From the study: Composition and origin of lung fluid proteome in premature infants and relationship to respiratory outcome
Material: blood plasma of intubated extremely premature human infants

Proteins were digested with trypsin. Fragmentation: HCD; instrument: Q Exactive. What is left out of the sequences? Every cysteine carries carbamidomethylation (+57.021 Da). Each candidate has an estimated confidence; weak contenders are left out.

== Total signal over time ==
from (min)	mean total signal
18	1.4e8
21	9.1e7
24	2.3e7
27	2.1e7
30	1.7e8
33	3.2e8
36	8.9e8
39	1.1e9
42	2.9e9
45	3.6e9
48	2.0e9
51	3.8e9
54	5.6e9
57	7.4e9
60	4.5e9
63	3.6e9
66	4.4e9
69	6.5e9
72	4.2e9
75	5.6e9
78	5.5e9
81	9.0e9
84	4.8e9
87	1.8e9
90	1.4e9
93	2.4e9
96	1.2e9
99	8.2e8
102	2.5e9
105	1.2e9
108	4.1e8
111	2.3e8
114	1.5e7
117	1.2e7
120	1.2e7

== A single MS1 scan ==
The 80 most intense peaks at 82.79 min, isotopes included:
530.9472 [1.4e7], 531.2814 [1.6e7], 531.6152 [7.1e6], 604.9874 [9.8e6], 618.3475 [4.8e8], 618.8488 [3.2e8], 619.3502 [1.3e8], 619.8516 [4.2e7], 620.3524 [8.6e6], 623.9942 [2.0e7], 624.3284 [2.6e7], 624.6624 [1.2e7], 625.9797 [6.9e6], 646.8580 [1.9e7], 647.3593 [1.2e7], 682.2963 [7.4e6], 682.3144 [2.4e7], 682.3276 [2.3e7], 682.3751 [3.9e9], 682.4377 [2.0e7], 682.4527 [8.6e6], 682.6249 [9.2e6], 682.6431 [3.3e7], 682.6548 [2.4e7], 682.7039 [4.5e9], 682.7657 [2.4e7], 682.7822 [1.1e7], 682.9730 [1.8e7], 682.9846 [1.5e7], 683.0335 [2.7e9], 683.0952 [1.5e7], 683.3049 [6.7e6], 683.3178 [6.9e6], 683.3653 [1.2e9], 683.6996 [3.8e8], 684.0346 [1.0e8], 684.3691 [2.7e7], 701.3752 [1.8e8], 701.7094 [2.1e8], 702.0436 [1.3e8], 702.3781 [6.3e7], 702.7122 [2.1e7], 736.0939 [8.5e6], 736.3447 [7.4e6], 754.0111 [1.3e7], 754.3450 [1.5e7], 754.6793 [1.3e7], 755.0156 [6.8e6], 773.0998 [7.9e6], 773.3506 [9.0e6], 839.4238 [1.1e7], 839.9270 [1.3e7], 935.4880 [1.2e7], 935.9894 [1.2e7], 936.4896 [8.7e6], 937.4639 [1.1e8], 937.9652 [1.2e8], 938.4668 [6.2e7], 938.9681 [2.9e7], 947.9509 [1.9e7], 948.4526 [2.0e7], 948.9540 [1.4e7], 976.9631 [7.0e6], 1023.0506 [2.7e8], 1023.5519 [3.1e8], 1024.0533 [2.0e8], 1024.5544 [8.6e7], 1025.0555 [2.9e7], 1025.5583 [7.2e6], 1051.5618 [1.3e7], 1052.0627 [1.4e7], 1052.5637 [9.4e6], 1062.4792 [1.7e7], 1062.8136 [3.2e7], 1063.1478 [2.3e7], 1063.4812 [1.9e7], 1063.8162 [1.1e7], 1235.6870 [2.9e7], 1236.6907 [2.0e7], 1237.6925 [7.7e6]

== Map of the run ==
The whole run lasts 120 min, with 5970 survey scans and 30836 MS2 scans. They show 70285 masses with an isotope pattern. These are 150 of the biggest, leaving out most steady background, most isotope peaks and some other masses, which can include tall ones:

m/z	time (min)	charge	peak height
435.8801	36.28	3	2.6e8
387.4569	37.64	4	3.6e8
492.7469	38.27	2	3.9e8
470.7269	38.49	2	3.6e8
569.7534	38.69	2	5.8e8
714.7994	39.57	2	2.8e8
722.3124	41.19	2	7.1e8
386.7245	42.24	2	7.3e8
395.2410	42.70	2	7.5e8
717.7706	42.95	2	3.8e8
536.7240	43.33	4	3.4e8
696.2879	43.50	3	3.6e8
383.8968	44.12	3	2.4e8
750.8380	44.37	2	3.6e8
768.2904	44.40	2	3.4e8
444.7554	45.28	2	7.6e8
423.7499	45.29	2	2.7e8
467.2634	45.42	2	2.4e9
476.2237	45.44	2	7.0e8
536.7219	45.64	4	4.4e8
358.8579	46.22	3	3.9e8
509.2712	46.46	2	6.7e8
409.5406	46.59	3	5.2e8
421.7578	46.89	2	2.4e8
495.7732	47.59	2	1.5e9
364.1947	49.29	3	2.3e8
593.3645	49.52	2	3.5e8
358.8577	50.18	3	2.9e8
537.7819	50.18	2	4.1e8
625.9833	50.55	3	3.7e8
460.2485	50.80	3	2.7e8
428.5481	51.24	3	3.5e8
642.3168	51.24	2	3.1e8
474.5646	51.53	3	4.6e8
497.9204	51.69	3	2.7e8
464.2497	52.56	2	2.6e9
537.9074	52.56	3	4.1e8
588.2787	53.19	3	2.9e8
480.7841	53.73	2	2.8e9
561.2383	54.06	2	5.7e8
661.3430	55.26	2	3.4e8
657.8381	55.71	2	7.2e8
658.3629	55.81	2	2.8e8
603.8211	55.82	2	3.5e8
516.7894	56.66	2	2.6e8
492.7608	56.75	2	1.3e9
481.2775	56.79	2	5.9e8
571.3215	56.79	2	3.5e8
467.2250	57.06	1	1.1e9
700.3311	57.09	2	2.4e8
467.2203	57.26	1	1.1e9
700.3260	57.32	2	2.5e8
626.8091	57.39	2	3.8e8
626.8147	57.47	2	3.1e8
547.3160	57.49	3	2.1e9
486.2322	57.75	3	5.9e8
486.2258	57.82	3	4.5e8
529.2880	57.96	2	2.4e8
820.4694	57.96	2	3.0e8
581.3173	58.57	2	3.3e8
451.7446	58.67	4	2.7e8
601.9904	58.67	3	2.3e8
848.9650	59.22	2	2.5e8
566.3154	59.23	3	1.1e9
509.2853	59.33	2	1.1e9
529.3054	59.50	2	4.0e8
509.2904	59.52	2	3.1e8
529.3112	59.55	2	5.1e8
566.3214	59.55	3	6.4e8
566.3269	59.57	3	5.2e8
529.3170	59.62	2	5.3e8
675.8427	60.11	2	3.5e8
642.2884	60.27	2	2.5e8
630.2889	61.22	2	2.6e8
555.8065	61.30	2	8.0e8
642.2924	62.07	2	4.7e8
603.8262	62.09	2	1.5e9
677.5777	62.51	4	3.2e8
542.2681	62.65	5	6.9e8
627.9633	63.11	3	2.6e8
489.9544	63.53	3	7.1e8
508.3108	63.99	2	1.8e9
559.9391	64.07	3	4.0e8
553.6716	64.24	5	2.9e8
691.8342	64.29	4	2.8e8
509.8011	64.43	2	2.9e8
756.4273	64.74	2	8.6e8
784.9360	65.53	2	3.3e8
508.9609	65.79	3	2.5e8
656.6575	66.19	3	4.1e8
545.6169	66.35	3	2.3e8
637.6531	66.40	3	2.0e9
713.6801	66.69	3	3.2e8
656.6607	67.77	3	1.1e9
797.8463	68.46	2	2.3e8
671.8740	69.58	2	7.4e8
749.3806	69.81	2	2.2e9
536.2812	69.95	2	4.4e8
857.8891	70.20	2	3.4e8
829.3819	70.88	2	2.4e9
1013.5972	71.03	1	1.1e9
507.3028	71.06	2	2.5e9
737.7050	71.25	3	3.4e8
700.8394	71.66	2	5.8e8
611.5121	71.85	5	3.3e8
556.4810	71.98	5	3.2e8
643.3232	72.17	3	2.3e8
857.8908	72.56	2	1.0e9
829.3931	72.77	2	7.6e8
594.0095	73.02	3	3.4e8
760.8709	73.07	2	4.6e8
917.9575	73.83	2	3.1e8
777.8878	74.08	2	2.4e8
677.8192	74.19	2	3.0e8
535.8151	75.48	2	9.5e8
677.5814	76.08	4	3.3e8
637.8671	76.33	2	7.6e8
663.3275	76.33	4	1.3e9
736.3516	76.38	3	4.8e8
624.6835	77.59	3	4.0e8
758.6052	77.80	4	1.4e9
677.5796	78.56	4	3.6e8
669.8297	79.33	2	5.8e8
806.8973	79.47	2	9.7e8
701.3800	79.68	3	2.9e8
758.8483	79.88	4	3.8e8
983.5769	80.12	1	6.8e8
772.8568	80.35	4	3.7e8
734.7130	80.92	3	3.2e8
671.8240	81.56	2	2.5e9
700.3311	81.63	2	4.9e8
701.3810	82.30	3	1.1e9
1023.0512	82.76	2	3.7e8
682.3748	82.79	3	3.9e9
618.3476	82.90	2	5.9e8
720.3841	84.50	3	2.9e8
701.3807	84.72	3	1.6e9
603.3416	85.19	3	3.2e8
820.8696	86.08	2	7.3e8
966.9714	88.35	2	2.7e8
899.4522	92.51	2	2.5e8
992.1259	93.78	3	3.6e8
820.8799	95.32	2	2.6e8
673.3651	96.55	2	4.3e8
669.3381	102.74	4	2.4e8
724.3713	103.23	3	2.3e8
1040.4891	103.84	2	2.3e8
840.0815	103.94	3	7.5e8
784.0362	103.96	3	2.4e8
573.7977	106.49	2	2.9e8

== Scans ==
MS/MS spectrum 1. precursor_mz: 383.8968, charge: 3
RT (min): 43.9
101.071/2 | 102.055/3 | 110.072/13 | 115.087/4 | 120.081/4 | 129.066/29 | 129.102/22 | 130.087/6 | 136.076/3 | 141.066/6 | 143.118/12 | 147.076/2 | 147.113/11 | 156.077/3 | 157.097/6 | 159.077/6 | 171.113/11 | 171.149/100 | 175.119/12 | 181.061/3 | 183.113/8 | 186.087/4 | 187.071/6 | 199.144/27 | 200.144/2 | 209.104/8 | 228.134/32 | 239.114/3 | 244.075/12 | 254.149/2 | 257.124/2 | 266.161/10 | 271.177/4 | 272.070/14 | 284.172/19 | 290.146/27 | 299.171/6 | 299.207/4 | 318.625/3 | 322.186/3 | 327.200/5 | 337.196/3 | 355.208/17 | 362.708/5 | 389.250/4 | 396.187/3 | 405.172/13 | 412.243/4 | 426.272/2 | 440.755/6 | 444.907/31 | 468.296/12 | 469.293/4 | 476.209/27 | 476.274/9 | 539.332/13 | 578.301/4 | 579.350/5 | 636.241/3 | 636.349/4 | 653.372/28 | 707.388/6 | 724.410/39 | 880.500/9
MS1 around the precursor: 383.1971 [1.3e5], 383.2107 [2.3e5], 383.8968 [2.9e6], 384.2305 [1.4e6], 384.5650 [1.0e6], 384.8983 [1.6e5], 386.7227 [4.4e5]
Call: VVAGVANALAHK
Est. probability: 0.99
Next best: none
Peak assignments: 101.07 internal AG-CO, 110.07 H immonium, 129.07 internal AG, 129.10 y1-H2O, 130.09 y1-NH3, 143.12 internal VA-CO, 147.11 y1, 157.10 internal GV, 171.11 internal VA, 171.15 a2, 186.09 internal AN, 199.14 b2, 209.10 internal AH, 228.13 internal VAG, 257.12 internal ANA, 266.16 y2-H2O, 284.17 y2, 299.17 internal NAL, 299.21 a4, 322.19 internal LAH, 327.20 b4, 337.20 y3-H2O, 355.21 y3, 362.71 y7++, 412.24 y8++, 426.27 b5, 440.76 y9++, 468.30 y4, 476.27 y10++, 539.33 y5, 636.35 y6-NH3, 653.37 y6, 707.39 y7-NH3, 724.41 y7, 880.50 y9

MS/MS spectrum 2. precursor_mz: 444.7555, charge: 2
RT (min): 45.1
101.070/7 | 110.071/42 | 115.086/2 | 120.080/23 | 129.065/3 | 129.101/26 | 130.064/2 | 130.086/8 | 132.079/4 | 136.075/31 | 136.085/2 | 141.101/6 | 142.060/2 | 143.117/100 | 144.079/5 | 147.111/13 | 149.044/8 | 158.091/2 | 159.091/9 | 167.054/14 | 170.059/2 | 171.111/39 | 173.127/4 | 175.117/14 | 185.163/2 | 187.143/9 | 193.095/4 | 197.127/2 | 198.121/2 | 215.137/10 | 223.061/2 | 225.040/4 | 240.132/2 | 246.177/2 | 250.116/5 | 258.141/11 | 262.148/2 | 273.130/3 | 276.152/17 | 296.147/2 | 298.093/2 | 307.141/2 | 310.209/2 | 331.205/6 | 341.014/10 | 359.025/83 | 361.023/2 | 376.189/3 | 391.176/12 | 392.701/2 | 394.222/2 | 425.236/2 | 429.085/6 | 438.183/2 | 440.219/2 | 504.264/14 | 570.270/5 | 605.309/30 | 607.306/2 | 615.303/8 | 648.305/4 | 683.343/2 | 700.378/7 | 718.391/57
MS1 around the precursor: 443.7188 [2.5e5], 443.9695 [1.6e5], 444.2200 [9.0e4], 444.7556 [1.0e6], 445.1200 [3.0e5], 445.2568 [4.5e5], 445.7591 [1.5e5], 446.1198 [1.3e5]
Call: AVLTIDEK
Est. probability: 0.99
Next best: none
Peak assignments: 129.10 y1-H2O, 130.09 y1-NH3, 143.12 a2, 147.11 y1, 171.11 b2, 187.14 internal LT-CO, 197.13 internal LT-H2O, 215.14 internal LT, 258.14 y2-H2O, 276.15 y2, 391.18 y3, 504.26 y4, 605.31 y5, 700.38 y6-H2O, 718.39 y6

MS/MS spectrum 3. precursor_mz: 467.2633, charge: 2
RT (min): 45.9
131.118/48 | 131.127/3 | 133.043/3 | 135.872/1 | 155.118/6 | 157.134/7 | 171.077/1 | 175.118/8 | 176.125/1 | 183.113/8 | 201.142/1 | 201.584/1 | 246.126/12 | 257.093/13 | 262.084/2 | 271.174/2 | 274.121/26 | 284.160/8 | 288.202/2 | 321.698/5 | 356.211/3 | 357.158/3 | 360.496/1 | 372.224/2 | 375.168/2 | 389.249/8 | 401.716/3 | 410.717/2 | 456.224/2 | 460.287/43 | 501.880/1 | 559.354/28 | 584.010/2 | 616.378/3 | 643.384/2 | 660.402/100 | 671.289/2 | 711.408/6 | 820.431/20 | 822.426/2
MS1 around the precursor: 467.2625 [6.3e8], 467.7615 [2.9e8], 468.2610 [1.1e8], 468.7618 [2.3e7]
Call: LCTVATLR
Est. probability: 0.99
Next best: none
Peak assignments: 133.04 C(cam) immonium, 175.12 y1, 246.13 a2, 262.08 internal CT, 271.17 y2-NH3, 274.12 b2, 288.20 y2, 321.70 y6-H2O++, 357.16 b3-H2O, 372.22 y3-NH3, 375.17 b3, 389.25 y3, 401.72 y7-H2O++, 410.72 y7++, 456.22 b4-H2O, 460.29 y4, 559.35 y5, 660.40 y6, 820.43 y7

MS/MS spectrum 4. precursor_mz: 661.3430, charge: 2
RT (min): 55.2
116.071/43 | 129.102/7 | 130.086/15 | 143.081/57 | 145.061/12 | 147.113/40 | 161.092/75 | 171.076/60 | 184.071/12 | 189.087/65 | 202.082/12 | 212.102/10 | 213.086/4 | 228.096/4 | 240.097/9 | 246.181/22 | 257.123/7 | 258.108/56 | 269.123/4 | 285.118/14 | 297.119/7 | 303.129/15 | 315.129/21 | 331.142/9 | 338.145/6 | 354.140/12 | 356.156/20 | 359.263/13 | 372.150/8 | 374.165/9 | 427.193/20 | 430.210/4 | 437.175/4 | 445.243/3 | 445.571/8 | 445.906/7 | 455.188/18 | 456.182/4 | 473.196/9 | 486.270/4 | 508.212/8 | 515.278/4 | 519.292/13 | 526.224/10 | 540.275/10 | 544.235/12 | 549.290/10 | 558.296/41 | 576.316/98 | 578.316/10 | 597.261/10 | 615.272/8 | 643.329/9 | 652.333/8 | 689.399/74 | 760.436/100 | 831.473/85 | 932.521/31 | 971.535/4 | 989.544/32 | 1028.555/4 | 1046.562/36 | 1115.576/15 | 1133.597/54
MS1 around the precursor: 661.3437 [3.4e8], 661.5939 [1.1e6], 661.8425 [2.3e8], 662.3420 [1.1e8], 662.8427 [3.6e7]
Call: STSGGTAALGCLVK
Est. probability: 0.99
Next best: none
Peak assignments: 129.10 y1-H2O, 130.09 y1-NH3, 143.08 internal AA, 145.06 internal SG, 147.11 y1, 161.09 a2, 171.08 b2-H2O, 184.07 internal SGG-H2O, 189.09 b2, 202.08 internal SGG, 246.18 y2, 258.11 b3-H2O, 303.13 internal TSGG, 315.13 b4-H2O, 331.14 internal LGC, 359.26 y3, 372.15 b5-H2O, 430.21 internal GCLV, 473.20 b6-H2O, 486.27 y10-H2O++, 519.29 y4, 544.24 b7-H2O, 558.30 y12-H2O++, 576.32 y5, 615.27 b8-H2O, 652.33 p-H2O++, 689.40 y6, 760.44 y7, 831.47 y8, 932.52 y9, 971.54 y10-H2O, 989.54 y10, 1028.56 y11-H2O, 1046.56 y11, 1115.58 y12-H2O, 1133.60 y12

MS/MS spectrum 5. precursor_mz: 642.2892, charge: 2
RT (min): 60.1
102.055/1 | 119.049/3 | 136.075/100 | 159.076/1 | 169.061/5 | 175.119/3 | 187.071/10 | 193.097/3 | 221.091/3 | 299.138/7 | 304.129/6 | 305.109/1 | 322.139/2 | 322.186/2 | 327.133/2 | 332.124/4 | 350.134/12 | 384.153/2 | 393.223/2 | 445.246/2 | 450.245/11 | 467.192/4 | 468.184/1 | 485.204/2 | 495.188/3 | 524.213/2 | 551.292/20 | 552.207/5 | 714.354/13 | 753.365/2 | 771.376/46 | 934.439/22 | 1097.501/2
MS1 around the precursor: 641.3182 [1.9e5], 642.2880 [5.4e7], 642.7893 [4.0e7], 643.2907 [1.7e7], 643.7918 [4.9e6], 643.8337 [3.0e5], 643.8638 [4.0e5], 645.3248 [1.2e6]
Call: EGYYGYTGAFR
Est. probability: 0.99
Next best: none
Peak assignments: 102.06 a1, 136.08 Y immonium, 159.08 a2, 169.06 b2-H2O, 175.12 y1, 187.07 b2, 193.10 internal GY-CO, 221.09 internal GY, 299.14 internal YY-CO, 322.14 a3, 322.19 y2, 327.13 internal YY, 332.12 b3-H2O, 350.13 b3, 384.15 internal GYY, 393.22 y3, 450.25 y4, 485.20 internal YGYT, 495.19 b4-H2O, 551.29 y5, 552.21 b5-H2O, 714.35 y6, 753.37 y7-H2O, 771.38 y7, 934.44 y8, 1097.50 y9

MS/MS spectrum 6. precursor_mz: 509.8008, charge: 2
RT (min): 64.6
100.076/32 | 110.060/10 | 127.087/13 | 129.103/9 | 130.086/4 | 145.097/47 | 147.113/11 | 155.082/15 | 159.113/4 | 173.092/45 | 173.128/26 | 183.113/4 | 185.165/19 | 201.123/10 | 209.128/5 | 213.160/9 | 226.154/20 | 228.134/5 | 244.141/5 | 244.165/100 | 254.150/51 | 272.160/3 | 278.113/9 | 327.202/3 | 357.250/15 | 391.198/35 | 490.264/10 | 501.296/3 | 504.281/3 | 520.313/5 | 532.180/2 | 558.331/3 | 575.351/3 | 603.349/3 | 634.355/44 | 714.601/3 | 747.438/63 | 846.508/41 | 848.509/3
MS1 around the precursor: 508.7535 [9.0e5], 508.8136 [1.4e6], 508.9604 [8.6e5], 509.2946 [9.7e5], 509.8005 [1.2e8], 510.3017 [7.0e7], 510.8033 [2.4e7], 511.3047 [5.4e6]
Call: ATVLNYLPK
Est. probability: 0.99
Next best: none
Peak assignments: 129.10 y1-H2O, 130.09 y1-NH3, 145.10 a2, 147.11 y1, 155.08 b2-H2O, 173.09 b2, 173.13 internal TV-CO, 183.11 internal TV-H2O, 185.17 internal VL-CO, 201.12 internal TV, 213.16 internal VL, 226.15 y2-H2O, 228.13 internal LN, 244.17 y2, 254.15 b3-H2O, 272.16 b3, 278.11 internal NY, 327.20 internal VLN, 357.25 y3, 391.20 internal LNY, 490.26 internal VLNY, 504.28 internal LNYL, 520.31 y4, 634.36 y5, 747.44 y6, 846.51 y7

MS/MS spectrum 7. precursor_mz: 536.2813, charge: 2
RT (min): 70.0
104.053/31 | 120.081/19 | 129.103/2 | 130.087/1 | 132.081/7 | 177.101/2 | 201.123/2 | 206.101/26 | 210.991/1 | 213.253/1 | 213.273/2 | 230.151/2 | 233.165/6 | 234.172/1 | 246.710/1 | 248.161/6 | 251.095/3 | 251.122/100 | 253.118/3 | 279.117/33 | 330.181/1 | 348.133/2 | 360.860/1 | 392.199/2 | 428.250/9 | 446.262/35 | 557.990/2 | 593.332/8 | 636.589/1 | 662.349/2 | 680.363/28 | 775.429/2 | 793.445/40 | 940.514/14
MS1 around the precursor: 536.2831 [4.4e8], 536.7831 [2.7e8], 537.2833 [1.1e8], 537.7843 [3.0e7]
Call: MFLSFPTTK
Est. probability: 0.99
Next best: none
Peak assignments: 104.05 M immonium, 120.08 F immonium, 129.10 y1-H2O, 130.09 y1-NH3, 201.12 internal LS, 230.15 y2-H2O, 248.16 y2, 251.12 a2, 279.12 b2, 392.20 b3, 428.25 y4-H2O, 446.26 y4, 593.33 y5, 662.35 y6-H2O, 680.36 y6, 793.45 y7, 940.51 y8

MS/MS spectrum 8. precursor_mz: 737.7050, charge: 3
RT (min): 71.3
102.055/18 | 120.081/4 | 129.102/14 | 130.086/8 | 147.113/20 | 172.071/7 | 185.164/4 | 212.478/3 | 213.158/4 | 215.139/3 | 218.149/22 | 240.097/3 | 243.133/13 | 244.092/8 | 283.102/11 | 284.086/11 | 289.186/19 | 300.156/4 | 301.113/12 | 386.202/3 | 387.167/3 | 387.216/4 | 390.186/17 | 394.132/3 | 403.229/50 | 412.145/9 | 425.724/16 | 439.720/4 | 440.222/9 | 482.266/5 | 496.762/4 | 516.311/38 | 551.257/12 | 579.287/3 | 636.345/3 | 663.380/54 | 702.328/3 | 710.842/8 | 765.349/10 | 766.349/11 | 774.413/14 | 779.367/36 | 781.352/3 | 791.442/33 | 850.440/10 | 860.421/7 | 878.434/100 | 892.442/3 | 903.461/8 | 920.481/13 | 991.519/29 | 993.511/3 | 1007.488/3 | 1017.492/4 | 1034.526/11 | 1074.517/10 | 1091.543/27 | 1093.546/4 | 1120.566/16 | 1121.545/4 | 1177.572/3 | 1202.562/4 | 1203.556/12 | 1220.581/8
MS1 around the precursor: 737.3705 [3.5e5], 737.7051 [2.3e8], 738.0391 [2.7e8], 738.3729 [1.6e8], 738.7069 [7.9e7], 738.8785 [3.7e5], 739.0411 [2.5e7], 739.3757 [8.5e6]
Call: LGEHNIDVLEGNEQFINAAK
Est. probability: 0.99
Next best: none
Peak assignments: 102.06 E immonium, 120.08 F immonium, 129.10 y1-H2O, 130.09 y1-NH3, 147.11 y1, 172.07 internal GN, 185.16 internal VL-CO, 213.16 internal VL, 215.14 internal LE-CO, 218.15 y2, 243.13 internal LE, 244.09 internal NE, 283.10 internal EGN-H2O, 289.19 y3, 300.16 b3, 301.11 internal EGN, 386.20 y4-NH3, 390.19 b7++, 403.23 y4, 439.72 b8++, 516.31 y5, 551.26 b5, 663.38 y6, 702.33 b13-NH3++, 710.84 b13++, 766.35 b14-NH3++, 774.41 y7-NH3, 779.37 b7, 791.44 y7, 850.44 a8, 860.42 b8-H2O, 878.43 b8, 903.46 y8-NH3, 920.48 y8, 991.52 b9, 1017.49 y9-NH3, 1034.53 y9, 1074.52 y10-NH3, 1091.54 y10, 1120.57 b10, 1177.57 b11, 1202.56 y11-H2O, 1203.56 y11-NH3, 1220.58 y11

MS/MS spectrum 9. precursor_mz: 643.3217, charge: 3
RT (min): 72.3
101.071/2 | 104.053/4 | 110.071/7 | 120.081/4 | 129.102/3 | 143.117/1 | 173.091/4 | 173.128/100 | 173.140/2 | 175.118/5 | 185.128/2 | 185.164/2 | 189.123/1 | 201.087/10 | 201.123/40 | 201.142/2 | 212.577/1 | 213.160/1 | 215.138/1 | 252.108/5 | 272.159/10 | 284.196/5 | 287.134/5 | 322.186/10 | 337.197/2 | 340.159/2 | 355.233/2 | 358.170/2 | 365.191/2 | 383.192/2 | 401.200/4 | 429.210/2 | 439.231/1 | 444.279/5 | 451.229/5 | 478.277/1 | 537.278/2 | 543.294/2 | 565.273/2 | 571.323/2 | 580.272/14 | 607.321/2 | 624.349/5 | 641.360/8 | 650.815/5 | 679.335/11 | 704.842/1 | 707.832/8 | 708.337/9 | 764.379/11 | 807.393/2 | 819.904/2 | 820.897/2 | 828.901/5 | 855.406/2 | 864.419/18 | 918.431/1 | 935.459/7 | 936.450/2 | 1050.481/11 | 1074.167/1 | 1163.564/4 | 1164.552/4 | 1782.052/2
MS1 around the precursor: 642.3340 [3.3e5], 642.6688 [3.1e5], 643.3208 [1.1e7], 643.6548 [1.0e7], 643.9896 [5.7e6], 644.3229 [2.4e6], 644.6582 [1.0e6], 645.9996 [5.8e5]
Call: SLAELGGHLDQQVEEFR
Est. probability: 0.99
Next best: none
Peak assignments: 101.07 Q immonium, 110.07 H immonium, 120.08 F immonium, 173.09 internal AE-CO, 173.13 a2, 175.12 y1, 185.13 internal LA, 201.09 internal AE, 201.12 b2, 252.11 internal GGH, 272.16 b3, 322.19 y2, 365.19 internal LGGH, 383.19 b8++, 401.20 b4, 451.23 y3, 580.27 y4, 650.82 y10++, 679.34 y5, 707.83 y12++, 708.34 y12++ isotope, 764.38 y13++, 807.39 y6, 819.90 y14-H2O++, 828.90 y14++, 855.41 y15-H2O++, 864.42 y15++, 918.43 y7-NH3, 935.46 y7, 1050.48 y8, 1163.56 y9

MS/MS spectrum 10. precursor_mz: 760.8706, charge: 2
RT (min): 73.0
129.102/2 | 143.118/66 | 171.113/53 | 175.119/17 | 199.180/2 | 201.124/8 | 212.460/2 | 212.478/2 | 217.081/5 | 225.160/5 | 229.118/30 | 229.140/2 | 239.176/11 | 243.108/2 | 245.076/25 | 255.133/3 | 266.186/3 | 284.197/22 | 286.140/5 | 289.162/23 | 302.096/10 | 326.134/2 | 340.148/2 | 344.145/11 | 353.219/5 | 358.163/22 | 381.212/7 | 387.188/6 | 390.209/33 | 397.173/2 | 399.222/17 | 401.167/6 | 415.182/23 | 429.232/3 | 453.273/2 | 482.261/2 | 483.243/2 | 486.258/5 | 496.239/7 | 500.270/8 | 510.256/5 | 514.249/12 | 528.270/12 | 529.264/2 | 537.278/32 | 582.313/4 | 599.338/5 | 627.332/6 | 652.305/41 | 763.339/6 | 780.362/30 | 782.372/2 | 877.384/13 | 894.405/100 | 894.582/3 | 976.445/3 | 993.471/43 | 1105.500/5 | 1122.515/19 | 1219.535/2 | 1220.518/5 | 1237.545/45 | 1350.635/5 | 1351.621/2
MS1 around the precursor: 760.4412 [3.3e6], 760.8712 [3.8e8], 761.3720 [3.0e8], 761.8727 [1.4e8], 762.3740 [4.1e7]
Call: GLIDEVNQDFTNR
Est. probability: 0.99
Next best: none
Peak assignments: 143.12 a2, 171.11 b2, 175.12 y1, 201.12 internal ID-CO, 217.08 internal DE-CO, 229.12 internal ID, 243.11 internal NQ, 245.08 internal DE, 266.19 b3-H2O, 284.20 b3, 289.16 y2, 326.13 internal DEV-H2O, 340.15 internal IDE-H2O, 344.15 internal DEV, 358.16 internal IDE, 381.21 b4-H2O, 390.21 y3, 399.22 b4, 500.27 a5, 510.26 b5-H2O, 528.27 b5, 537.28 y4, 599.34 a6, 627.33 b6, 652.31 y5, 763.34 y6-NH3, 780.36 y6, 877.38 y7-NH3, 894.41 y7, 976.45 y8-NH3, 993.47 y8, 1105.50 y9-NH3, 1122.52 y9, 1219.54 y10-H2O, 1220.52 y10-NH3, 1237.55 y10, 1350.64 y11

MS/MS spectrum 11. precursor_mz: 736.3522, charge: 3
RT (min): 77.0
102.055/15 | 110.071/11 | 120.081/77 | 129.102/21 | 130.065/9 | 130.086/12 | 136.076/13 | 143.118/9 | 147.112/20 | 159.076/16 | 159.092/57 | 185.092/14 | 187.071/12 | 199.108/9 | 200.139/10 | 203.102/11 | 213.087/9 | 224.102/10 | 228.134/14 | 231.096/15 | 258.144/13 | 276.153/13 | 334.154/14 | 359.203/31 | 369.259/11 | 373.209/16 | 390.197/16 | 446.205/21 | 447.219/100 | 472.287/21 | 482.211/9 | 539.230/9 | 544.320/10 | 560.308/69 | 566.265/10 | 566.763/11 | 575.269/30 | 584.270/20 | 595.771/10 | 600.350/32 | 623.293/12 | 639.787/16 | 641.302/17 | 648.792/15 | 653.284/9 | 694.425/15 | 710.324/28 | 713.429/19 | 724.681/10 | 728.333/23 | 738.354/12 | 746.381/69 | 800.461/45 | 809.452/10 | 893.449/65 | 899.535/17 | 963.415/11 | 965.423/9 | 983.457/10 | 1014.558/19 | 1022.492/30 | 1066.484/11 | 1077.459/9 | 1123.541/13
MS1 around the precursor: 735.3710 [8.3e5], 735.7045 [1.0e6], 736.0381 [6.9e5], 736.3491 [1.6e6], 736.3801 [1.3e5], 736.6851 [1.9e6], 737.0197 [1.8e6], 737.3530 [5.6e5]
Call: EGFGHLSPTGTTEFWLGNEK
Est. probability: 0.99
Next best: none
Peak assignments: 102.06 a1, 110.07 H immonium, 120.08 F immonium, 129.10 y1-H2O, 130.09 y1-NH3, 147.11 y1, 159.08 a2, 159.09 W immonium, 185.09 internal SP, 187.07 b2, 199.11 internal PT, 203.10 internal TT, 213.09 internal TE-H2O, 231.10 internal TE, 258.14 y2-H2O, 276.15 y2, 334.15 internal FW, 390.20 y3, 447.22 y4, 560.31 y5, 584.27 b12-H2O++, 623.29 b6-H2O, 641.30 b6, 648.79 b13-H2O++, 710.32 b7-H2O, 728.33 b7, 746.38 y6, 893.45 y7, 983.46 b10, 1022.49 y8, 1066.48 b11-H2O, 1123.54 y9

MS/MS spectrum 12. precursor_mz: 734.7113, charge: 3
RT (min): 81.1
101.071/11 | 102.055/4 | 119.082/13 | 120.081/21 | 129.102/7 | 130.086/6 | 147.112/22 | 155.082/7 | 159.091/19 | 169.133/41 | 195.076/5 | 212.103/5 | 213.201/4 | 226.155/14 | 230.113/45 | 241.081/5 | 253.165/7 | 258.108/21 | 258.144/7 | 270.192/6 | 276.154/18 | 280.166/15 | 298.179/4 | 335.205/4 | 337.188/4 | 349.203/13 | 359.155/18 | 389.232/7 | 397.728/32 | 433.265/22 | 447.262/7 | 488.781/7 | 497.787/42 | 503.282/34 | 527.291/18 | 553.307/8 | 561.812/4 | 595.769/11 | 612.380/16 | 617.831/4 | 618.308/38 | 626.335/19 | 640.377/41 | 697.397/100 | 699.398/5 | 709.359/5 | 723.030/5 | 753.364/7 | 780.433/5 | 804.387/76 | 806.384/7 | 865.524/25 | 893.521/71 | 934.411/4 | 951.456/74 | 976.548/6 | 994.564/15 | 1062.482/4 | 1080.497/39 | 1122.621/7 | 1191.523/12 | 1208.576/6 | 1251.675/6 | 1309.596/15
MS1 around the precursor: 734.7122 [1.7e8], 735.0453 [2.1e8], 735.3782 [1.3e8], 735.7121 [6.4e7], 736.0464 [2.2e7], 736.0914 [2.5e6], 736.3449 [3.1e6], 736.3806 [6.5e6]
Call: LREQLGPVTQEFWDNLEK
Est. probability: 0.99
Next best: none
Peak assignments: 101.07 Q immonium, 102.06 E immonium, 120.08 F immonium, 129.10 y1-H2O, 130.09 y1-NH3, 147.11 y1, 155.08 internal GP, 159.09 W immonium, 212.10 internal TQ-H2O, 230.11 internal TQ, 253.17 b2-NH3, 258.11 internal EQ, 258.14 y2-H2O, 270.19 b2, 276.15 y2, 349.20 b6++, 359.16 internal TQE, 397.73 b7++, 447.26 b8++, 488.78 b9-H2O++, 497.79 b9++, 503.28 y4, 527.29 b4, 553.31 b10-NH3++, 561.81 b10++, 595.77 y9-H2O++, 612.38 a5, 618.31 y5, 626.34 b11++, 640.38 b5, 697.40 b6, 753.36 y12++, 804.39 y6, 865.52 a8, 893.52 b8, 951.46 y7, 976.55 b9-H2O, 994.56 b9, 1062.48 y8-H2O, 1080.50 y8, 1122.62 b10, 1191.52 y9-NH3, 1251.68 b11, 1309.60 y10

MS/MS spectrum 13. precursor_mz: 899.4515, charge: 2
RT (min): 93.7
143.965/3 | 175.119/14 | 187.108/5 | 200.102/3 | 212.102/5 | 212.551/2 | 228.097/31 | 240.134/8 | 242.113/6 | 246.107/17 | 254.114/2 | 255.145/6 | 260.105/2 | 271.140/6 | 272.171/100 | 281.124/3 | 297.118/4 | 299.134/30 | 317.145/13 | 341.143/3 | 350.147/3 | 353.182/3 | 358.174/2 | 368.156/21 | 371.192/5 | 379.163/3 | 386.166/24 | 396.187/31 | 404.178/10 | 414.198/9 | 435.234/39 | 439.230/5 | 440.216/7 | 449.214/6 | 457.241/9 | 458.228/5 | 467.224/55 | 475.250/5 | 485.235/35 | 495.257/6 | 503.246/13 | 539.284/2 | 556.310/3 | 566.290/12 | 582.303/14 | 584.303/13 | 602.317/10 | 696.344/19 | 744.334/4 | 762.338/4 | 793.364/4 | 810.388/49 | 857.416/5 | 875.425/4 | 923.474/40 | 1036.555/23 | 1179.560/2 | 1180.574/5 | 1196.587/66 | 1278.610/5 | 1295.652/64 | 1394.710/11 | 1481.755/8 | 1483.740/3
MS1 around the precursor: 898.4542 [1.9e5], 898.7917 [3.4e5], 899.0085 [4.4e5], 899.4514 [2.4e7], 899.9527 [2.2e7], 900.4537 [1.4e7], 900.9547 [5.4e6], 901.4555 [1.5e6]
Call: SGTASVVCLLNNFYPR
Est. probability: 0.99
Next best: none
Peak assignments: 175.12 y1, 187.11 internal SV, 228.10 b3-H2O, 246.11 b3, 255.15 y2-NH3, 260.11 internal VC, 272.17 y2, 299.13 b4-H2O, 317.15 b4, 386.17 b5-H2O, 404.18 b5, 435.23 y3, 475.25 a6, 485.24 b6-H2O, 503.25 b6, 582.30 y4, 584.30 b7-H2O, 602.32 b7, 696.34 y5, 744.33 b8-H2O, 762.34 b8, 793.36 y6-NH3, 810.39 y6, 857.42 b9-H2O, 875.43 b9, 923.47 y7, 1036.56 y8, 1179.56 y9-NH3, 1196.59 y9, 1295.65 y10, 1394.71 y11, 1481.76 y12

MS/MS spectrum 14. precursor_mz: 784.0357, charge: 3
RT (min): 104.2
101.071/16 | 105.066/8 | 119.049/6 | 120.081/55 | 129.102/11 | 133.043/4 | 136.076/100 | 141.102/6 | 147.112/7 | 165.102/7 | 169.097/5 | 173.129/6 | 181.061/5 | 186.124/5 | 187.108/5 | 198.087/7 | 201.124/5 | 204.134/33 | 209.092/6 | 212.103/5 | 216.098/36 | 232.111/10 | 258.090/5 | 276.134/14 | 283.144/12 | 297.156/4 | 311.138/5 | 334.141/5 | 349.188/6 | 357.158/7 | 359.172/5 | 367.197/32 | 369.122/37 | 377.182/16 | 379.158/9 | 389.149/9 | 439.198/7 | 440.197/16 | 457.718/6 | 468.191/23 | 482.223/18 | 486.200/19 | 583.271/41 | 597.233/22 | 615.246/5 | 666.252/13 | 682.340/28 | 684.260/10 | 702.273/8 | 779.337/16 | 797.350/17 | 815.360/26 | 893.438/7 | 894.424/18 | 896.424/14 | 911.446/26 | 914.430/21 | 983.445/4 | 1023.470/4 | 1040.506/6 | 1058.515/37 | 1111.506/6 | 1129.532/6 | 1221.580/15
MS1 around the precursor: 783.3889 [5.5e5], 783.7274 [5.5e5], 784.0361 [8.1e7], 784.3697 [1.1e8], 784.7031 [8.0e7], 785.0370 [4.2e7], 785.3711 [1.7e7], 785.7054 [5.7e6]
Call: EPCVESLVSQYFQTVTDYGK
Est. probability: 0.99
Next best: none
Peak assignments: 101.07 Q immonium, 120.08 F immonium, 129.10 y1-H2O, 133.04 C(cam) immonium, 136.08 Y immonium, 147.11 y1, 173.13 internal SL-CO, 186.12 y2-H2O, 187.11 y2-NH3, 198.09 internal SQ-H2O, 201.12 internal SL, 204.13 y2, 209.09 b2-H2O, 216.10 internal SQ, 258.09 internal PC, 276.13 internal FQ, 283.14 internal YF-CO, 311.14 internal YF, 349.19 y3-H2O, 357.16 internal PCV, 359.17 internal FQT-H2O, 367.20 y3, 369.12 b3-H2O, 377.18 internal FQT, 379.16 internal SQY, 389.15 internal CVE, 439.20 internal QYF, 468.19 b4-H2O, 482.22 y4, 486.20 b4, 583.27 y5, 597.23 b5-H2O, 615.25 b5, 682.34 y6, 684.26 b6-H2O, 702.27 b6, 797.35 b7-H2O, 815.36 b7, 893.44 y8-H2O, 894.42 y8-NH3, 896.42 b8-H2O, 911.45 y8, 914.43 b8, 983.45 b9-H2O, 1040.51 y9-H2O, 1058.52 y9, 1111.51 b10-H2O, 1221.58 y10

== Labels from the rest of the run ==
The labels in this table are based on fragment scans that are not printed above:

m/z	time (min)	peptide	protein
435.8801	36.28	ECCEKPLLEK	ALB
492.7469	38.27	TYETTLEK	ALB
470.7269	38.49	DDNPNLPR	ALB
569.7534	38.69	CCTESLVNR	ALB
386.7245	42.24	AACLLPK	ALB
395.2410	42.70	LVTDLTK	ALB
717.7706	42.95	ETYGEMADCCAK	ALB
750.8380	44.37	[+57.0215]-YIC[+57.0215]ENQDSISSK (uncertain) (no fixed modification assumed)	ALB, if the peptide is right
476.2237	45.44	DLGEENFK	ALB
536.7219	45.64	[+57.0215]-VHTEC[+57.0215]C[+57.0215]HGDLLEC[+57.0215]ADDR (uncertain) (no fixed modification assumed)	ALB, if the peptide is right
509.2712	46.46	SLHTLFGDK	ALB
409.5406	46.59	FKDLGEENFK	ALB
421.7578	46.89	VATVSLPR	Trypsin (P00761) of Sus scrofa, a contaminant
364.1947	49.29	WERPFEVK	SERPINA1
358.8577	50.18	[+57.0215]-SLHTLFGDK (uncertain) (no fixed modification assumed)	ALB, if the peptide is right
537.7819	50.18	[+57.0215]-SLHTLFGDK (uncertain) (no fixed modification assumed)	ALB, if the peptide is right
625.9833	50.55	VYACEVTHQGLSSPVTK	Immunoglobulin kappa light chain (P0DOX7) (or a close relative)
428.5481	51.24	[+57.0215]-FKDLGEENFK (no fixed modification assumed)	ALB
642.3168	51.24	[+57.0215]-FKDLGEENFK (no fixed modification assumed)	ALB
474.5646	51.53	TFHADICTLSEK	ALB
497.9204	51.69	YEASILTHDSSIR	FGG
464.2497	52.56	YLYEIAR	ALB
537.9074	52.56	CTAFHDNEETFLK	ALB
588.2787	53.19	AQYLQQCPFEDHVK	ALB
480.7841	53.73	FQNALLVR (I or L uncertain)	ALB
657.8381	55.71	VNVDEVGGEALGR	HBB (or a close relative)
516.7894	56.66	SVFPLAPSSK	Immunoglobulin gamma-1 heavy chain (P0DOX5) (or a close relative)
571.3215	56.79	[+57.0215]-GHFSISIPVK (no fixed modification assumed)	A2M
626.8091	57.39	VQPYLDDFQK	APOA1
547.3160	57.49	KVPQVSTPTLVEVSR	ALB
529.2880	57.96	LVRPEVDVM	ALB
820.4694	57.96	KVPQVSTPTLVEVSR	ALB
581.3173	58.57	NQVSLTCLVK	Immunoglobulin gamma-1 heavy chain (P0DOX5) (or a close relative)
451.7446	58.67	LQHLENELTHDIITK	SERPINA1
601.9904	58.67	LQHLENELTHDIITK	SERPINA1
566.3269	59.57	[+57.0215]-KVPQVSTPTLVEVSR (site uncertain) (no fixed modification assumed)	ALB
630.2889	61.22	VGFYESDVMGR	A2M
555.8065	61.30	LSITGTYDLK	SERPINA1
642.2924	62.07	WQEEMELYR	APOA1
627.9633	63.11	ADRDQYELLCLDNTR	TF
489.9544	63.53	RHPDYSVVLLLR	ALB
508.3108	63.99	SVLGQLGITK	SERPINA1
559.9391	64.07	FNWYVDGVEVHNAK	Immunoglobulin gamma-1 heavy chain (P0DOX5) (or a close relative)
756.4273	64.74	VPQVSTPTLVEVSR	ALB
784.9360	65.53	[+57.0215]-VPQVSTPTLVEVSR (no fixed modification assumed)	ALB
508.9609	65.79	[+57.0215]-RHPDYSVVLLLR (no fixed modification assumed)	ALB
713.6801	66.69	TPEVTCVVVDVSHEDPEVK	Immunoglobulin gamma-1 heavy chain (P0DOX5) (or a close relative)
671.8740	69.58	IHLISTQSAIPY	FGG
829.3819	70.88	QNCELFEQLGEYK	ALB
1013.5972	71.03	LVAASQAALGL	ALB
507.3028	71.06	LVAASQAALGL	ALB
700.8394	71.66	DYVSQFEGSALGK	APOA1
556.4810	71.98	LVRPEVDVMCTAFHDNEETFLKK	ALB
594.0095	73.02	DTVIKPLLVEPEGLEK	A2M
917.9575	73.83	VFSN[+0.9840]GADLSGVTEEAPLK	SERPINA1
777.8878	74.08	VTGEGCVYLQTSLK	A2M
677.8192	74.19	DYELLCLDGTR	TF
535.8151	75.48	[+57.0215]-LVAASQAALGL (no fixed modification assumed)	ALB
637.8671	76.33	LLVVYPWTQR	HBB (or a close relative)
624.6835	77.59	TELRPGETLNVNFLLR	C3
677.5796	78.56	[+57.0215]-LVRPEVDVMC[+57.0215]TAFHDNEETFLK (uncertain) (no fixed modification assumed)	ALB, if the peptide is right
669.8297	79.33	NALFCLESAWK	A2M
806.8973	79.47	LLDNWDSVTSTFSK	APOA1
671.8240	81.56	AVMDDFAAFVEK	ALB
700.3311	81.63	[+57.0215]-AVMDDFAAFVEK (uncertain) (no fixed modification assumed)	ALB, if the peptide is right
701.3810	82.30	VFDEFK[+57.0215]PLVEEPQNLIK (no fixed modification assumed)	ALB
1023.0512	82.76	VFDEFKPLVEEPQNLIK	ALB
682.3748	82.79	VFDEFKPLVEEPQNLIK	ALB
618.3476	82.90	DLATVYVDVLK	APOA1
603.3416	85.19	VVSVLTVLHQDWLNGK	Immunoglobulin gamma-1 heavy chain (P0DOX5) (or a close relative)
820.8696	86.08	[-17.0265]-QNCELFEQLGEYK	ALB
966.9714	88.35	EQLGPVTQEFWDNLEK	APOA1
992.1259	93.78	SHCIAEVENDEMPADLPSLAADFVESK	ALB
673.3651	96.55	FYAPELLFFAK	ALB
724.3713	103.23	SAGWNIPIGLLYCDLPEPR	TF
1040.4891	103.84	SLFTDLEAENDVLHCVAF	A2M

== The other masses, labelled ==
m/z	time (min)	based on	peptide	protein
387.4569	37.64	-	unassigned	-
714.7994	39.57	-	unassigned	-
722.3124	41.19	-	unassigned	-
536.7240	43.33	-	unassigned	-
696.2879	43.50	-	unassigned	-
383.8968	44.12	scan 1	VVAGVANALAHK	HBB (or a close relative)
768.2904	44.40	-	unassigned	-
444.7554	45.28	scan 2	AVLTIDEK	SERPINA1 (or a close relative)
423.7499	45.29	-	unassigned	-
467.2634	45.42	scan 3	LCTVATLR	ALB
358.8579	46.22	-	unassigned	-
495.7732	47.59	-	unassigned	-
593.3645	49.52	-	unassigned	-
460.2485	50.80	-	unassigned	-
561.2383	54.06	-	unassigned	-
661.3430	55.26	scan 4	STSGGTAALGCLVK	Immunoglobulin gamma-1 heavy chain (P0DOX5) (or a close relative)
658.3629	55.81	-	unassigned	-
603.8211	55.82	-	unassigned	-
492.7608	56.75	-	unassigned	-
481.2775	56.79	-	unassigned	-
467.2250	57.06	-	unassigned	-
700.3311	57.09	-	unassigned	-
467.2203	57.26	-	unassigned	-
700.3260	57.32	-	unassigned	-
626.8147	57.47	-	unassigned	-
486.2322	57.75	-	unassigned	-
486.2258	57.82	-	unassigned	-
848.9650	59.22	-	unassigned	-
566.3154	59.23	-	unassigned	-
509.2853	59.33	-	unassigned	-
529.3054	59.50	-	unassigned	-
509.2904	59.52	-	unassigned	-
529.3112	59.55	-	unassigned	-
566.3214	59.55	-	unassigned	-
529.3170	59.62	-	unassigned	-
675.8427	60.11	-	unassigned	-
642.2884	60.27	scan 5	EGYYGYTGAFR	TF
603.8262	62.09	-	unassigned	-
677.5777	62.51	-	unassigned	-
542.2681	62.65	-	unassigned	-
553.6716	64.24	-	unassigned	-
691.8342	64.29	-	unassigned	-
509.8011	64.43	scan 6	ATVLNYLPK	A2M (or a close relative)
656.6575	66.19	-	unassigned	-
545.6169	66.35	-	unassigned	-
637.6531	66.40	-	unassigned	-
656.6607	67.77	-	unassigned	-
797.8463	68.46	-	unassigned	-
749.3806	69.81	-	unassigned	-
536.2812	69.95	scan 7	MFLSFPTTK	HBA1 (or a close relative)
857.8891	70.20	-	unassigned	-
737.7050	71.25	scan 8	LGEHNIDVLEGNEQFINAAK	Trypsin (P00761) of Sus scrofa, a contaminant
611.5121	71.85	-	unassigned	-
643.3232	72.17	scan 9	SLAELGGHLDQQVEEFR	APOA4
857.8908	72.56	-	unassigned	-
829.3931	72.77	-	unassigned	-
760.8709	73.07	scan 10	GLIDEVNQDFTNR	FGA
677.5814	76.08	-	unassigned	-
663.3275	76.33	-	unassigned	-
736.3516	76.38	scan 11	EGFGHLSPTGTTEFWLGNEK	FGG
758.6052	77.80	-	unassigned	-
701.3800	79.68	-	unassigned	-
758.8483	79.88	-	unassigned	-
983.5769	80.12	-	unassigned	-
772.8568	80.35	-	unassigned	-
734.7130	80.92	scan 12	LREQLGPVTQEFWDNLEK	APOA1
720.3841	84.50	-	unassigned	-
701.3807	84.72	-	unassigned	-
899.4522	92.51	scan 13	SGTASVVCLLNNFYPR	Immunoglobulin kappa light chain (P0DOX7) (or a close relative)
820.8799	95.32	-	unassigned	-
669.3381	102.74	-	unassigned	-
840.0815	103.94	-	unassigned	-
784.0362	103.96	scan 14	EPCVESLVSQYFQTVTDYGK	APOA2
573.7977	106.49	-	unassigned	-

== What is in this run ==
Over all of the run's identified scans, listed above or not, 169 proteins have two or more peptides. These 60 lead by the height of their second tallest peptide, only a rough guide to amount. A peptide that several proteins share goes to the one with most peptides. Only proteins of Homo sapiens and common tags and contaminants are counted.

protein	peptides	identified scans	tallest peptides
Albumin (ALB, P02768)	193	1873	3.9e9 3.4e9 3.4e9
Alpha-1-antitrypsin (SERPINA1, P01009)	53	290	1.8e9 8.0e8 7.6e8
Hemoglobin subunit beta (HBB, P68871)	18	75	7.6e8 7.2e8 3.6e8
Apolipoprotein A-I (APOA1, P02647)	40	167	9.7e8 5.9e8 5.8e8
Fibrinogen gamma chain (FGG, P02679)	46	155	7.4e8 4.8e8 2.7e8
Alpha-2-macroglobulin (A2M, P01023)	144	761	5.8e8 4.4e8 3.5e8
Hemoglobin subunit alpha (HBA1, P69905)	14	67	7.0e8 4.4e8 3.1e8
Immunoglobulin gamma-1 heavy chain (P0DOX5)	36	177	4.0e8 3.4e8 3.3e8
Serotransferrin (TF, P02787)	62	268	3.0e8 2.6e8 2.5e8
Immunoglobulin kappa light chain (P0DOX7)	13	111	3.7e8 2.5e8 6.3e7
Trypsin (P00761, Sus scrofa), a common contaminant	12	31	3.4e8 2.4e8 2.1e8
Complement C3 (C3, P01024)	125	437	4.0e8 2.1e8 1.6e8
Fibrinogen beta chain (FGB, P02675)	51	172	2.2e8 2.1e8 2.0e8
Fibrinogen alpha chain (FGA, P02671)	46	160	4.6e8 1.8e8 1.1e8
Immunoglobulin heavy constant gamma 2 (IGHG2, P01859)	14	52	1.5e8 1.4e8 4.2e7
Hemopexin (HPX, P02790)	28	73	1.2e8 1.2e8 1.1e8
Alpha-1-acid glycoprotein 1 (ORM1, P02763)	11	45	1.9e8 1.2e8 9.6e7
Angiotensinogen (AGT, P01019)	18	86	1.3e8 1.1e8 6.8e7
Alpha-2-HS-glycoprotein (AHSG, P02765)	17	105	1.2e8 9.2e7 5.5e7
Apolipoprotein A-II (APOA2, P02652)	16	62	2.4e8 8.1e7 2.2e7
Vitamin D-binding protein (GC, P02774)	34	100	1.0e8 7.6e7 6.5e7
Immunoglobulin lambda-1 light chain (P0DOX8) (or a close relative)	11	53	1.8e8 6.1e7 5.1e7
Complement C4-B (C4B, P0C0L5)	85	196	7.0e7 5.9e7 5.2e7
Alpha-1-antichymotrypsin (SERPINA3, P01011)	17	38	9.7e7 5.4e7 4.3e7
Keratin, type II cytoskeletal 1 (KRT1, P04264), a common contaminant	24	73	9.5e7 5.0e7 3.7e7
Apolipoprotein A-IV (APOA4, P06727)	25	56	2.3e8 4.9e7 3.6e7
Complement factor H (CFH, P08603)	54	86	4.7e7 4.7e7 2.6e7
Plasma protease C1 inhibitor (SERPING1, P05155)	18	40	1.5e8 4.6e7 4.2e7
Immunoglobulin heavy constant mu (IGHM, P01871)	17	41	4.5e7 4.3e7 3.8e7
Kininogen-1 (KNG1, P01042)	14	25	7.4e7 4.1e7 2.9e7
Hemoglobin subunit gamma-2 (HBG2, P69892)	7	14	3.4e7 3.4e7 2.6e7
Apolipoprotein E (APOE, P02649)	16	32	4.0e7 3.3e7 2.6e7
Alpha-1-acid glycoprotein 2 (ORM2, P19652)	5	13	5.4e7 3.1e7 3.0e7
Antithrombin-III (SERPINC1, P01008)	20	29	3.0e7 3.0e7 2.7e7
Ceruloplasmin (CP, P00450)	30	72	3.9e7 2.9e7 2.6e7
Beta-2-glycoprotein 1 (APOH, P02749)	16	35	5.4e7 2.6e7 2.2e7
Inter-alpha-trypsin inhibitor heavy chain H2 (ITIH2, P19823)	22	39	3.2e7 2.5e7 2.5e7
Keratin, type I cytoskeletal 9 (KRT9, P35527), a common contaminant	21	38	2.8e7 2.3e7 1.9e7
Afamin (AFM, P43652)	19	32	2.7e7 2.2e7 2.2e7
Alpha-1B-glycoprotein (A1BG, P04217)	18	33	4.3e7 2.1e7 2.1e7
Clusterin (CLU, P10909)	10	13	4.0e7 2.1e7 5.4e6
Apolipoprotein B-100 (APOB, P04114)	129	191	2.6e7 2.0e7 1.8e7
Immunoglobulin heavy constant alpha 1 (IGHA1, P01876)	14	22	3.4e7 1.9e7 1.2e7
Prothrombin (F2, P00734)	19	23	2.9e7 1.7e7 1.7e7
C4b-binding protein alpha chain (C4BPA, P04003)	17	22	1.9e7 1.7e7 1.0e7
Immunoglobulin kappa variable 3-20 (IGKV3-20, P01619)	5	12	3.2e7 1.7e7 1.5e7
Transthyretin (TTR, P02766)	10	17	2.7e7 1.6e7 4.3e6
Complement factor B (CFB, P00751)	25	47	2.0e7 1.5e7 1.5e7
Alpha-2-antiplasmin (SERPINF2, P08697)	15	20	1.8e7 1.5e7 1.4e7
Alpha-fetoprotein (AFP, P02771)	35	64	5.6e7 1.4e7 1.3e7
Plasminogen (PLG, P00747)	22	27	1.6e7 1.4e7 1.3e7
Keratin, type II cytoskeletal 6B (KRT6B, P04259), a common contaminant	12	21	2.8e7 1.4e7 1.1e7
Zinc-alpha-2-glycoprotein (AZGP1, P25311)	11	19	1.4e7 1.3e7 1.1e7
Inter-alpha-trypsin inhibitor heavy chain H1 (ITIH1, P19827)	13	28	2.4e7 1.2e7 1.2e7
Keratin, type I cytoskeletal 16 (KRT16, P08779), a common contaminant	16	21	1.2e7 1.2e7 7.6e6
Hemoglobin subunit delta (HBD, P02042)	6	9	2.6e7 1.2e7 8.3e6
Protein AMBP (AMBP, P02760)	10	18	1.7e7 1.1e7 8.7e6
Apolipoprotein C-II (APOC2, P02655)	5	8	1.9e7 1.1e7 1.1e6
Vitronectin (VTN, P04004)	12	18	1.7e7 1.0e7 8.3e6
Complement component C7 (C7, P10643)	14	15	1.1e7 9.4e6 7.1e6

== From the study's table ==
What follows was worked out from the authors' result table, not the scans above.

## Blood plasma proteome of intubated extremely premature human infants

Plasma was taken from extremely premature infants on ventilatory support who were enrolled in a trial of inhaled nitric oxide for chronic lung disease. Most samples were drawn several weeks after birth. The samples were profiled to see which lung-fluid proteins could come from the circulation.

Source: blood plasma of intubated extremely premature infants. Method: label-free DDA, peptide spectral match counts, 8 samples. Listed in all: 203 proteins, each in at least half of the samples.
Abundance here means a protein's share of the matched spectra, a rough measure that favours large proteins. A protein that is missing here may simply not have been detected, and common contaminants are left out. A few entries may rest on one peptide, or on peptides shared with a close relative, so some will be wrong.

1. ALB – Albumin	24%
2. A2M – Alpha-2-macroglobulin	9.7%
3. C3 – Complement C3	4.7%
4. TF – Serotransferrin	3.4%
5. SERPINA1 – Alpha-1-antitrypsin	2.9%
6. APOB – Apolipoprotein B-100	2.9%
7. PZP – Pregnancy zone protein	2.9%
8. APOA1 – Apolipoprotein A-I	2.2%
9. FGB – Fibrinogen beta chain	1.9%
10. C4B – Complement C4-B	1.8%
11. C4A – Complement C4-A	1.8%
12. AHSG – Alpha-2-HS-glycoprotein	1.6%
13. IGHG1 – Immunoglobulin heavy constant gamma 1	1.5%
14. FGG – Fibrinogen gamma chain	1.4%
15. FGA – Fibrinogen alpha chain	1.3%
16. HBB – Hemoglobin subunit beta	1.2%
17. CP – Ceruloplasmin	1.1%
18. IGKC – Immunoglobulin kappa constant	1.1%
19. AGT – Angiotensinogen	1.1%
20. CFH – Complement factor H	1%
21. GC – Vitamin D-binding protein	1%
22. APOA4 – Apolipoprotein A-IV	0.89%
23. HBA1 – Hemoglobin subunit alpha	0.84%
24. IGHG3 – Immunoglobulin heavy constant gamma 3	0.76%
25. AFP – Alpha-fetoprotein	0.74%
26. APOA2 – Apolipoprotein A-II	0.68%
27. IGHG4 – Immunoglobulin heavy constant gamma 4	0.65%
28. IGLC2 – Ig lambda-2 chain C regions	0.64%
29. FN1 – Fibronectin	0.63%
30. HPX – Hemopexin	0.61%
31. IGHG2 – Immunoglobulin heavy constant gamma 2	0.6%
32. C5 – Complement C5	0.6%
33. ITIH4 – Inter-alpha-trypsin inhibitor heavy chain H4	0.58%
34. ITIH2 – Inter-alpha-trypsin inhibitor heavy chain H2	0.58%
35. IGLL5 – Immunoglobulin lambda-like polypeptide 5	0.55%
36. IGHM – Immunoglobulin heavy constant mu	0.54%
37. IGLC1 – Immunoglobulin lambda constant 1	0.53%
38. HBD – Hemoglobin subunit delta	0.53%
39. SERPINC1 – Antithrombin-III	0.5%
40. F2 – Prothrombin	0.49%
41. CFB – Complement factor B	0.49%
42. ORM1 – Alpha-1-acid glycoprotein 1	0.47%
43. AFM – Afamin	0.47%
44. SERPING1 – Plasma protease C1 inhibitor	0.47%
45. SERPINA3 – Alpha-1-antichymotrypsin	0.44%
46. KNG1 – Kininogen-1	0.43%
47. APOH – Beta-2-glycoprotein 1	0.43%
48. APOE – Apolipoprotein E	0.43%
49. ITIH1 – Inter-alpha-trypsin inhibitor heavy chain H1	0.42%
50. PLG – Plasminogen	0.38%
51. HBG2 – Hemoglobin subunit gamma-2	0.38%
52. A1BG – Alpha-1B-glycoprotein	0.36%
53. HBG1 – Hemoglobin subunit gamma-1	0.35%
54. TTR – Transthyretin	0.29%
55. PGLYRP2 – N-acetylmuramoyl-L-alanine amidase	0.27%
56. AMBP – Protein AMBP	0.26%
57. LUM – Lumican	0.24%
58. VTN – Vitronectin	0.24%
59. C4BPA – C4b-binding protein alpha chain	0.24%
60. ORM2 – Alpha-1-acid glycoprotein 2	0.23%
61. SERPINA7 – Thyroxine-binding globulin	0.23%
62. GSN – Gelsolin	0.22%
63. LRG1 – Leucine-rich alpha-2-glycoprotein	0.22%
64. AZGP1 – Zinc-alpha-2-glycoprotein	0.22%
65. ITIH3 – Inter-alpha-trypsin inhibitor heavy chain H3	0.21%
66. C7 – Complement component C7	0.2%
67. C1S – Complement C1s subcomponent	0.2%
68. C1R – Complement C1r subcomponent	0.2%
69. IGHA1 – Immunoglobulin heavy constant alpha 1	0.2%
70. SERPINF2 – Alpha-2-antiplasmin	0.2%
71. HRG – Histidine-rich glycoprotein	0.19%
72. KRT8 – Keratin, type II cytoskeletal 8	0.18%
73. IGKV3-20 – Immunoglobulin kappa variable 3-20	0.18%
74. SERPINA6 – Corticosteroid-binding globulin	0.17%
75. SERPINF1 – Pigment epithelium-derived factor	0.16%
76. KRT7 – Keratin, type II cytoskeletal 7	0.16%
77. CLU – Clusterin	0.16%
78. FBLN1 – Fibulin-1	0.15%
79. CA1 – Carbonic anhydrase 1	0.15%
80. SHBG – Sex hormone-binding globulin	0.15%
81. ATRN – Attractin	0.15%
82. C6 – Complement component C6	0.15%
83. CPN2 – Carboxypeptidase N subunit 2	0.15%
84. SERPINA4 – Kallistatin	0.14%
85. C2 – Complement C2	0.13%
86. CFI – Complement factor I	0.12%
87. ADIPOQ – Adiponectin	0.12%
88. IGHV3-13 – Immunoglobulin heavy variable 3-13	0.12%
89. POSTN – Periostin	0.11%
90. APOC2 – Apolipoprotein C-II	0.11%
91. PRDX2 – Peroxiredoxin-2	0.1%
92. LBP – Lipopolysaccharide-binding protein	0.1%
93. PLTP – Phospholipid transfer protein	0.1%
94. APOC3 – Apolipoprotein C-III	0.1%
95. SERPIND1 – Heparin cofactor 2	0.1%
96. PON1 – Serum paraoxonase/arylesterase 1	0.098%
97. APCS – Serum amyloid P-component	0.094%
98. THBS1 – Thrombospondin-1	0.093%
99. HPR – Haptoglobin-related protein	0.092%
100. RBP4 – Retinol-binding protein 4	0.092%
101. IGHA2 – Immunoglobulin heavy constant alpha 2	0.091%
102. IGKV1D-33 – Immunoglobulin kappa variable 1D-33	0.089%
103. LGALS3BP – Galectin-3-binding protein	0.088%
104. C9 – Complement component C9	0.088%
105. C8B – Complement component C8 beta chain	0.086%
106. CLEC3B – Tetranectin	0.084%
107. F13B – Coagulation factor XIII B chain	0.084%
108. IGKV4-1 – Immunoglobulin kappa variable 4-1	0.084%
109. CD5L – CD5 antigen-like	0.083%
110. HBE1 – Hemoglobin subunit epsilon	0.081%
111. KLKB1 – Plasma kallikrein	0.08%
112. IGKV1-17 – Immunoglobulin kappa variable 1-17	0.08%
113. HP – Haptoglobin	0.072%
114. IGHV3-23 – Immunoglobulin heavy variable 3-23	0.071%
115. PROS1 – Vitamin K-dependent protein S	0.071%
116. F5 – Coagulation factor V	0.068%
117. CFHR1 – Complement factor H-related protein 1	0.067%
118. THBS4 – Thrombospondin-4	0.065%
119. IGHV3-33 – Immunoglobulin heavy variable 3-33	0.064%
120. TGFBI – Transforming growth factor-beta-induced protein ig-h3	0.063%
121. IGKV1-33 – Immunoglobulin kappa variable 1-33	0.063%
122. PPBP – Platelet basic protein	0.061%
123. APOD – Apolipoprotein D	0.061%
124. ACTB – Actin, cytoplasmic 1	0.058%
125. IGHV4-34 – Immunoglobulin heavy variable 4-34	0.057%
126. VWF – von Willebrand factor	0.056%
127. IGKV1-5 – Immunoglobulin kappa variable 1-5	0.054%
128. IGLV1-47 – Immunoglobulin lambda variable 1-47	0.051%
129. CPN1 – Carboxypeptidase N catalytic chain	0.048%
130. PI16 – Peptidase inhibitor 16	0.048%
131. COMP – Cartilage oligomeric matrix protein	0.047%
132. APOM – Apolipoprotein M	0.045%
133. C8A – Complement component C8 alpha chain	0.045%
134. C1QC – Complement C1q subcomponent subunit C	0.043%
135. FCN3 – Ficolin-3	0.041%
136. SLC4A1 – Band 3 anion transport protein	0.04%
137. KRT19 – Keratin, type I cytoskeletal 19	0.04%
138. MST1 – Hepatocyte growth factor-like protein	0.038%
139. COL1A1 – Collagen alpha-1(I) chain	0.038%
140. C1RL – Complement C1r subcomponent-like protein	0.036%
141. IGLV3-19 – Immunoglobulin lambda variable 3-19	0.035%
142. IGHV3-53 – Immunoglobulin heavy variable 3-53	0.035%
143. JCHAIN – Immunoglobulin J chain	0.035%
144. GPLD1 – Phosphatidylinositol-glycan-specific phospholipase D	0.035%
145. CDH5 – Cadherin-5	0.035%
146. SAA4 – Serum amyloid A-4 protein	0.035%
147. F12 – Coagulation factor XII	0.034%
148. PF4 – Platelet factor 4	0.034%
149. IGKV3-15 – Immunoglobulin kappa variable 3-15	0.031%
150. C1QB – Complement C1q subcomponent subunit B	0.031%
151. LDHB – L-lactate dehydrogenase B chain	0.031%
152. UBB – Polyubiquitin-B	0.031%
153. IGHV1-69 – Immunoglobulin heavy variable 1-69	0.031%
154. C8G – Complement component C8 gamma chain	0.03%
155. B2M – Beta-2-microglobulin	0.03%
156. IGLV3-21 – Immunoglobulin lambda variable 3-21	0.03%
157. MBL2 – Mannose-binding protein C	0.03%
158. PPIA – Peptidyl-prolyl cis-trans isomerase A	0.03%
159. IGKV2D-28 – Immunoglobulin kappa variable 2D-28	0.03%
160. BTD – Biotinidase	0.029%
161. FCGBP – IgGFc-binding protein	0.029%
162. APOC1 – Apolipoprotein C-I	0.027%
163. BLVRB – Flavin reductase (NADPH)	0.026%
164. GAPDH – Glyceraldehyde-3-phosphate dehydrogenase	0.026%
165. IGHV3-7 – Immunoglobulin heavy variable 3-7	0.026%
166. CAT – Catalase	0.026%
167. HABP2 – Factor VII-activating protease	0.026%
168. IGHV1-46 – Immunoglobulin heavy variable 1-46	0.026%
169. COL6A3 – Collagen alpha-3(VI) chain	0.025%
170. S100A9 – Protein S100-A9	0.025%
171. PRDX1 – Peroxiredoxin-1	0.023%
172. IGLV1-40 – Immunoglobulin lambda variable 1-40	0.022%
173. F13A1 – Coagulation factor XIII A chain	0.022%
174. GP1BA – Platelet glycoprotein Ib alpha chain	0.022%
175. SERPINA10 – Protein Z-dependent protease inhibitor	0.022%
176. CD44 – CD44 antigen	0.022%
177. IGKV1-16 – Immunoglobulin kappa variable 1-16	0.021%
178. SELENOP – Selenoprotein P	0.021%
179. CFHR5 – Complement factor H-related protein 5	0.021%
180. PROCR – Endothelial protein C receptor	0.018%
181. PRG4 – Proteoglycan 4	0.018%
182. IGLV1-51 – Immunoglobulin lambda variable 1-51	0.018%
183. IGLV3-25 – Immunoglobulin lambda variable 3-25	0.017%
184. MASP1 – Mannan-binding lectin serine protease 1	0.017%
185. CD14 – Monocyte differentiation antigen CD14	0.017%
186. CST3 – Cystatin-C	0.017%
187. TNC – Tenascin	0.017%
188. NIPSNAP2 – Protein NipSnap homolog 2	0.017%
189. MASP2 – Mannan-binding lectin serine protease 2	0.017%
190. PROZ – Vitamin K-dependent protein Z	0.017%
191. APOL1 – Apolipoprotein L1	0.014%
192. JUP – Junction plakoglobin	0.013%
193. IGF2 – Insulin-like growth factor 2	0.013%
194. ECM1 – Extracellular matrix protein 1	0.013%
195. HSPA8 – Heat shock cognate 71 kDa protein	0.013%
196. IGHV1-2 – Immunoglobulin heavy variable 1-2	0.013%
197. FETUB – Fetuin-B	0.013%
198. CETP – Cholesteryl ester transfer protein	0.013%
199. SELL – L-selectin	0.013%
200. LYZ – Lysozyme C	0.012%
201. IGLV6-57 – Immunoglobulin lambda variable 6-57	0.012%
202. IGFALS – Insulin-like growth factor-binding protein complex acid labile subunit	0.012%
203. IGHV3-11 – Immunoglobulin heavy variable 3-11	0.012%

The list is dominated by classic abundant plasma proteins: albumin, alpha-2-macroglobulin, complement C3, transferrin, apolipoproteins and fibrinogen chains. Alpha-fetoprotein and fetal gamma-2 globin are prominent, as expected in infants born very early. Hemoglobin chains may partly reflect hemolysis during blood collection or handling.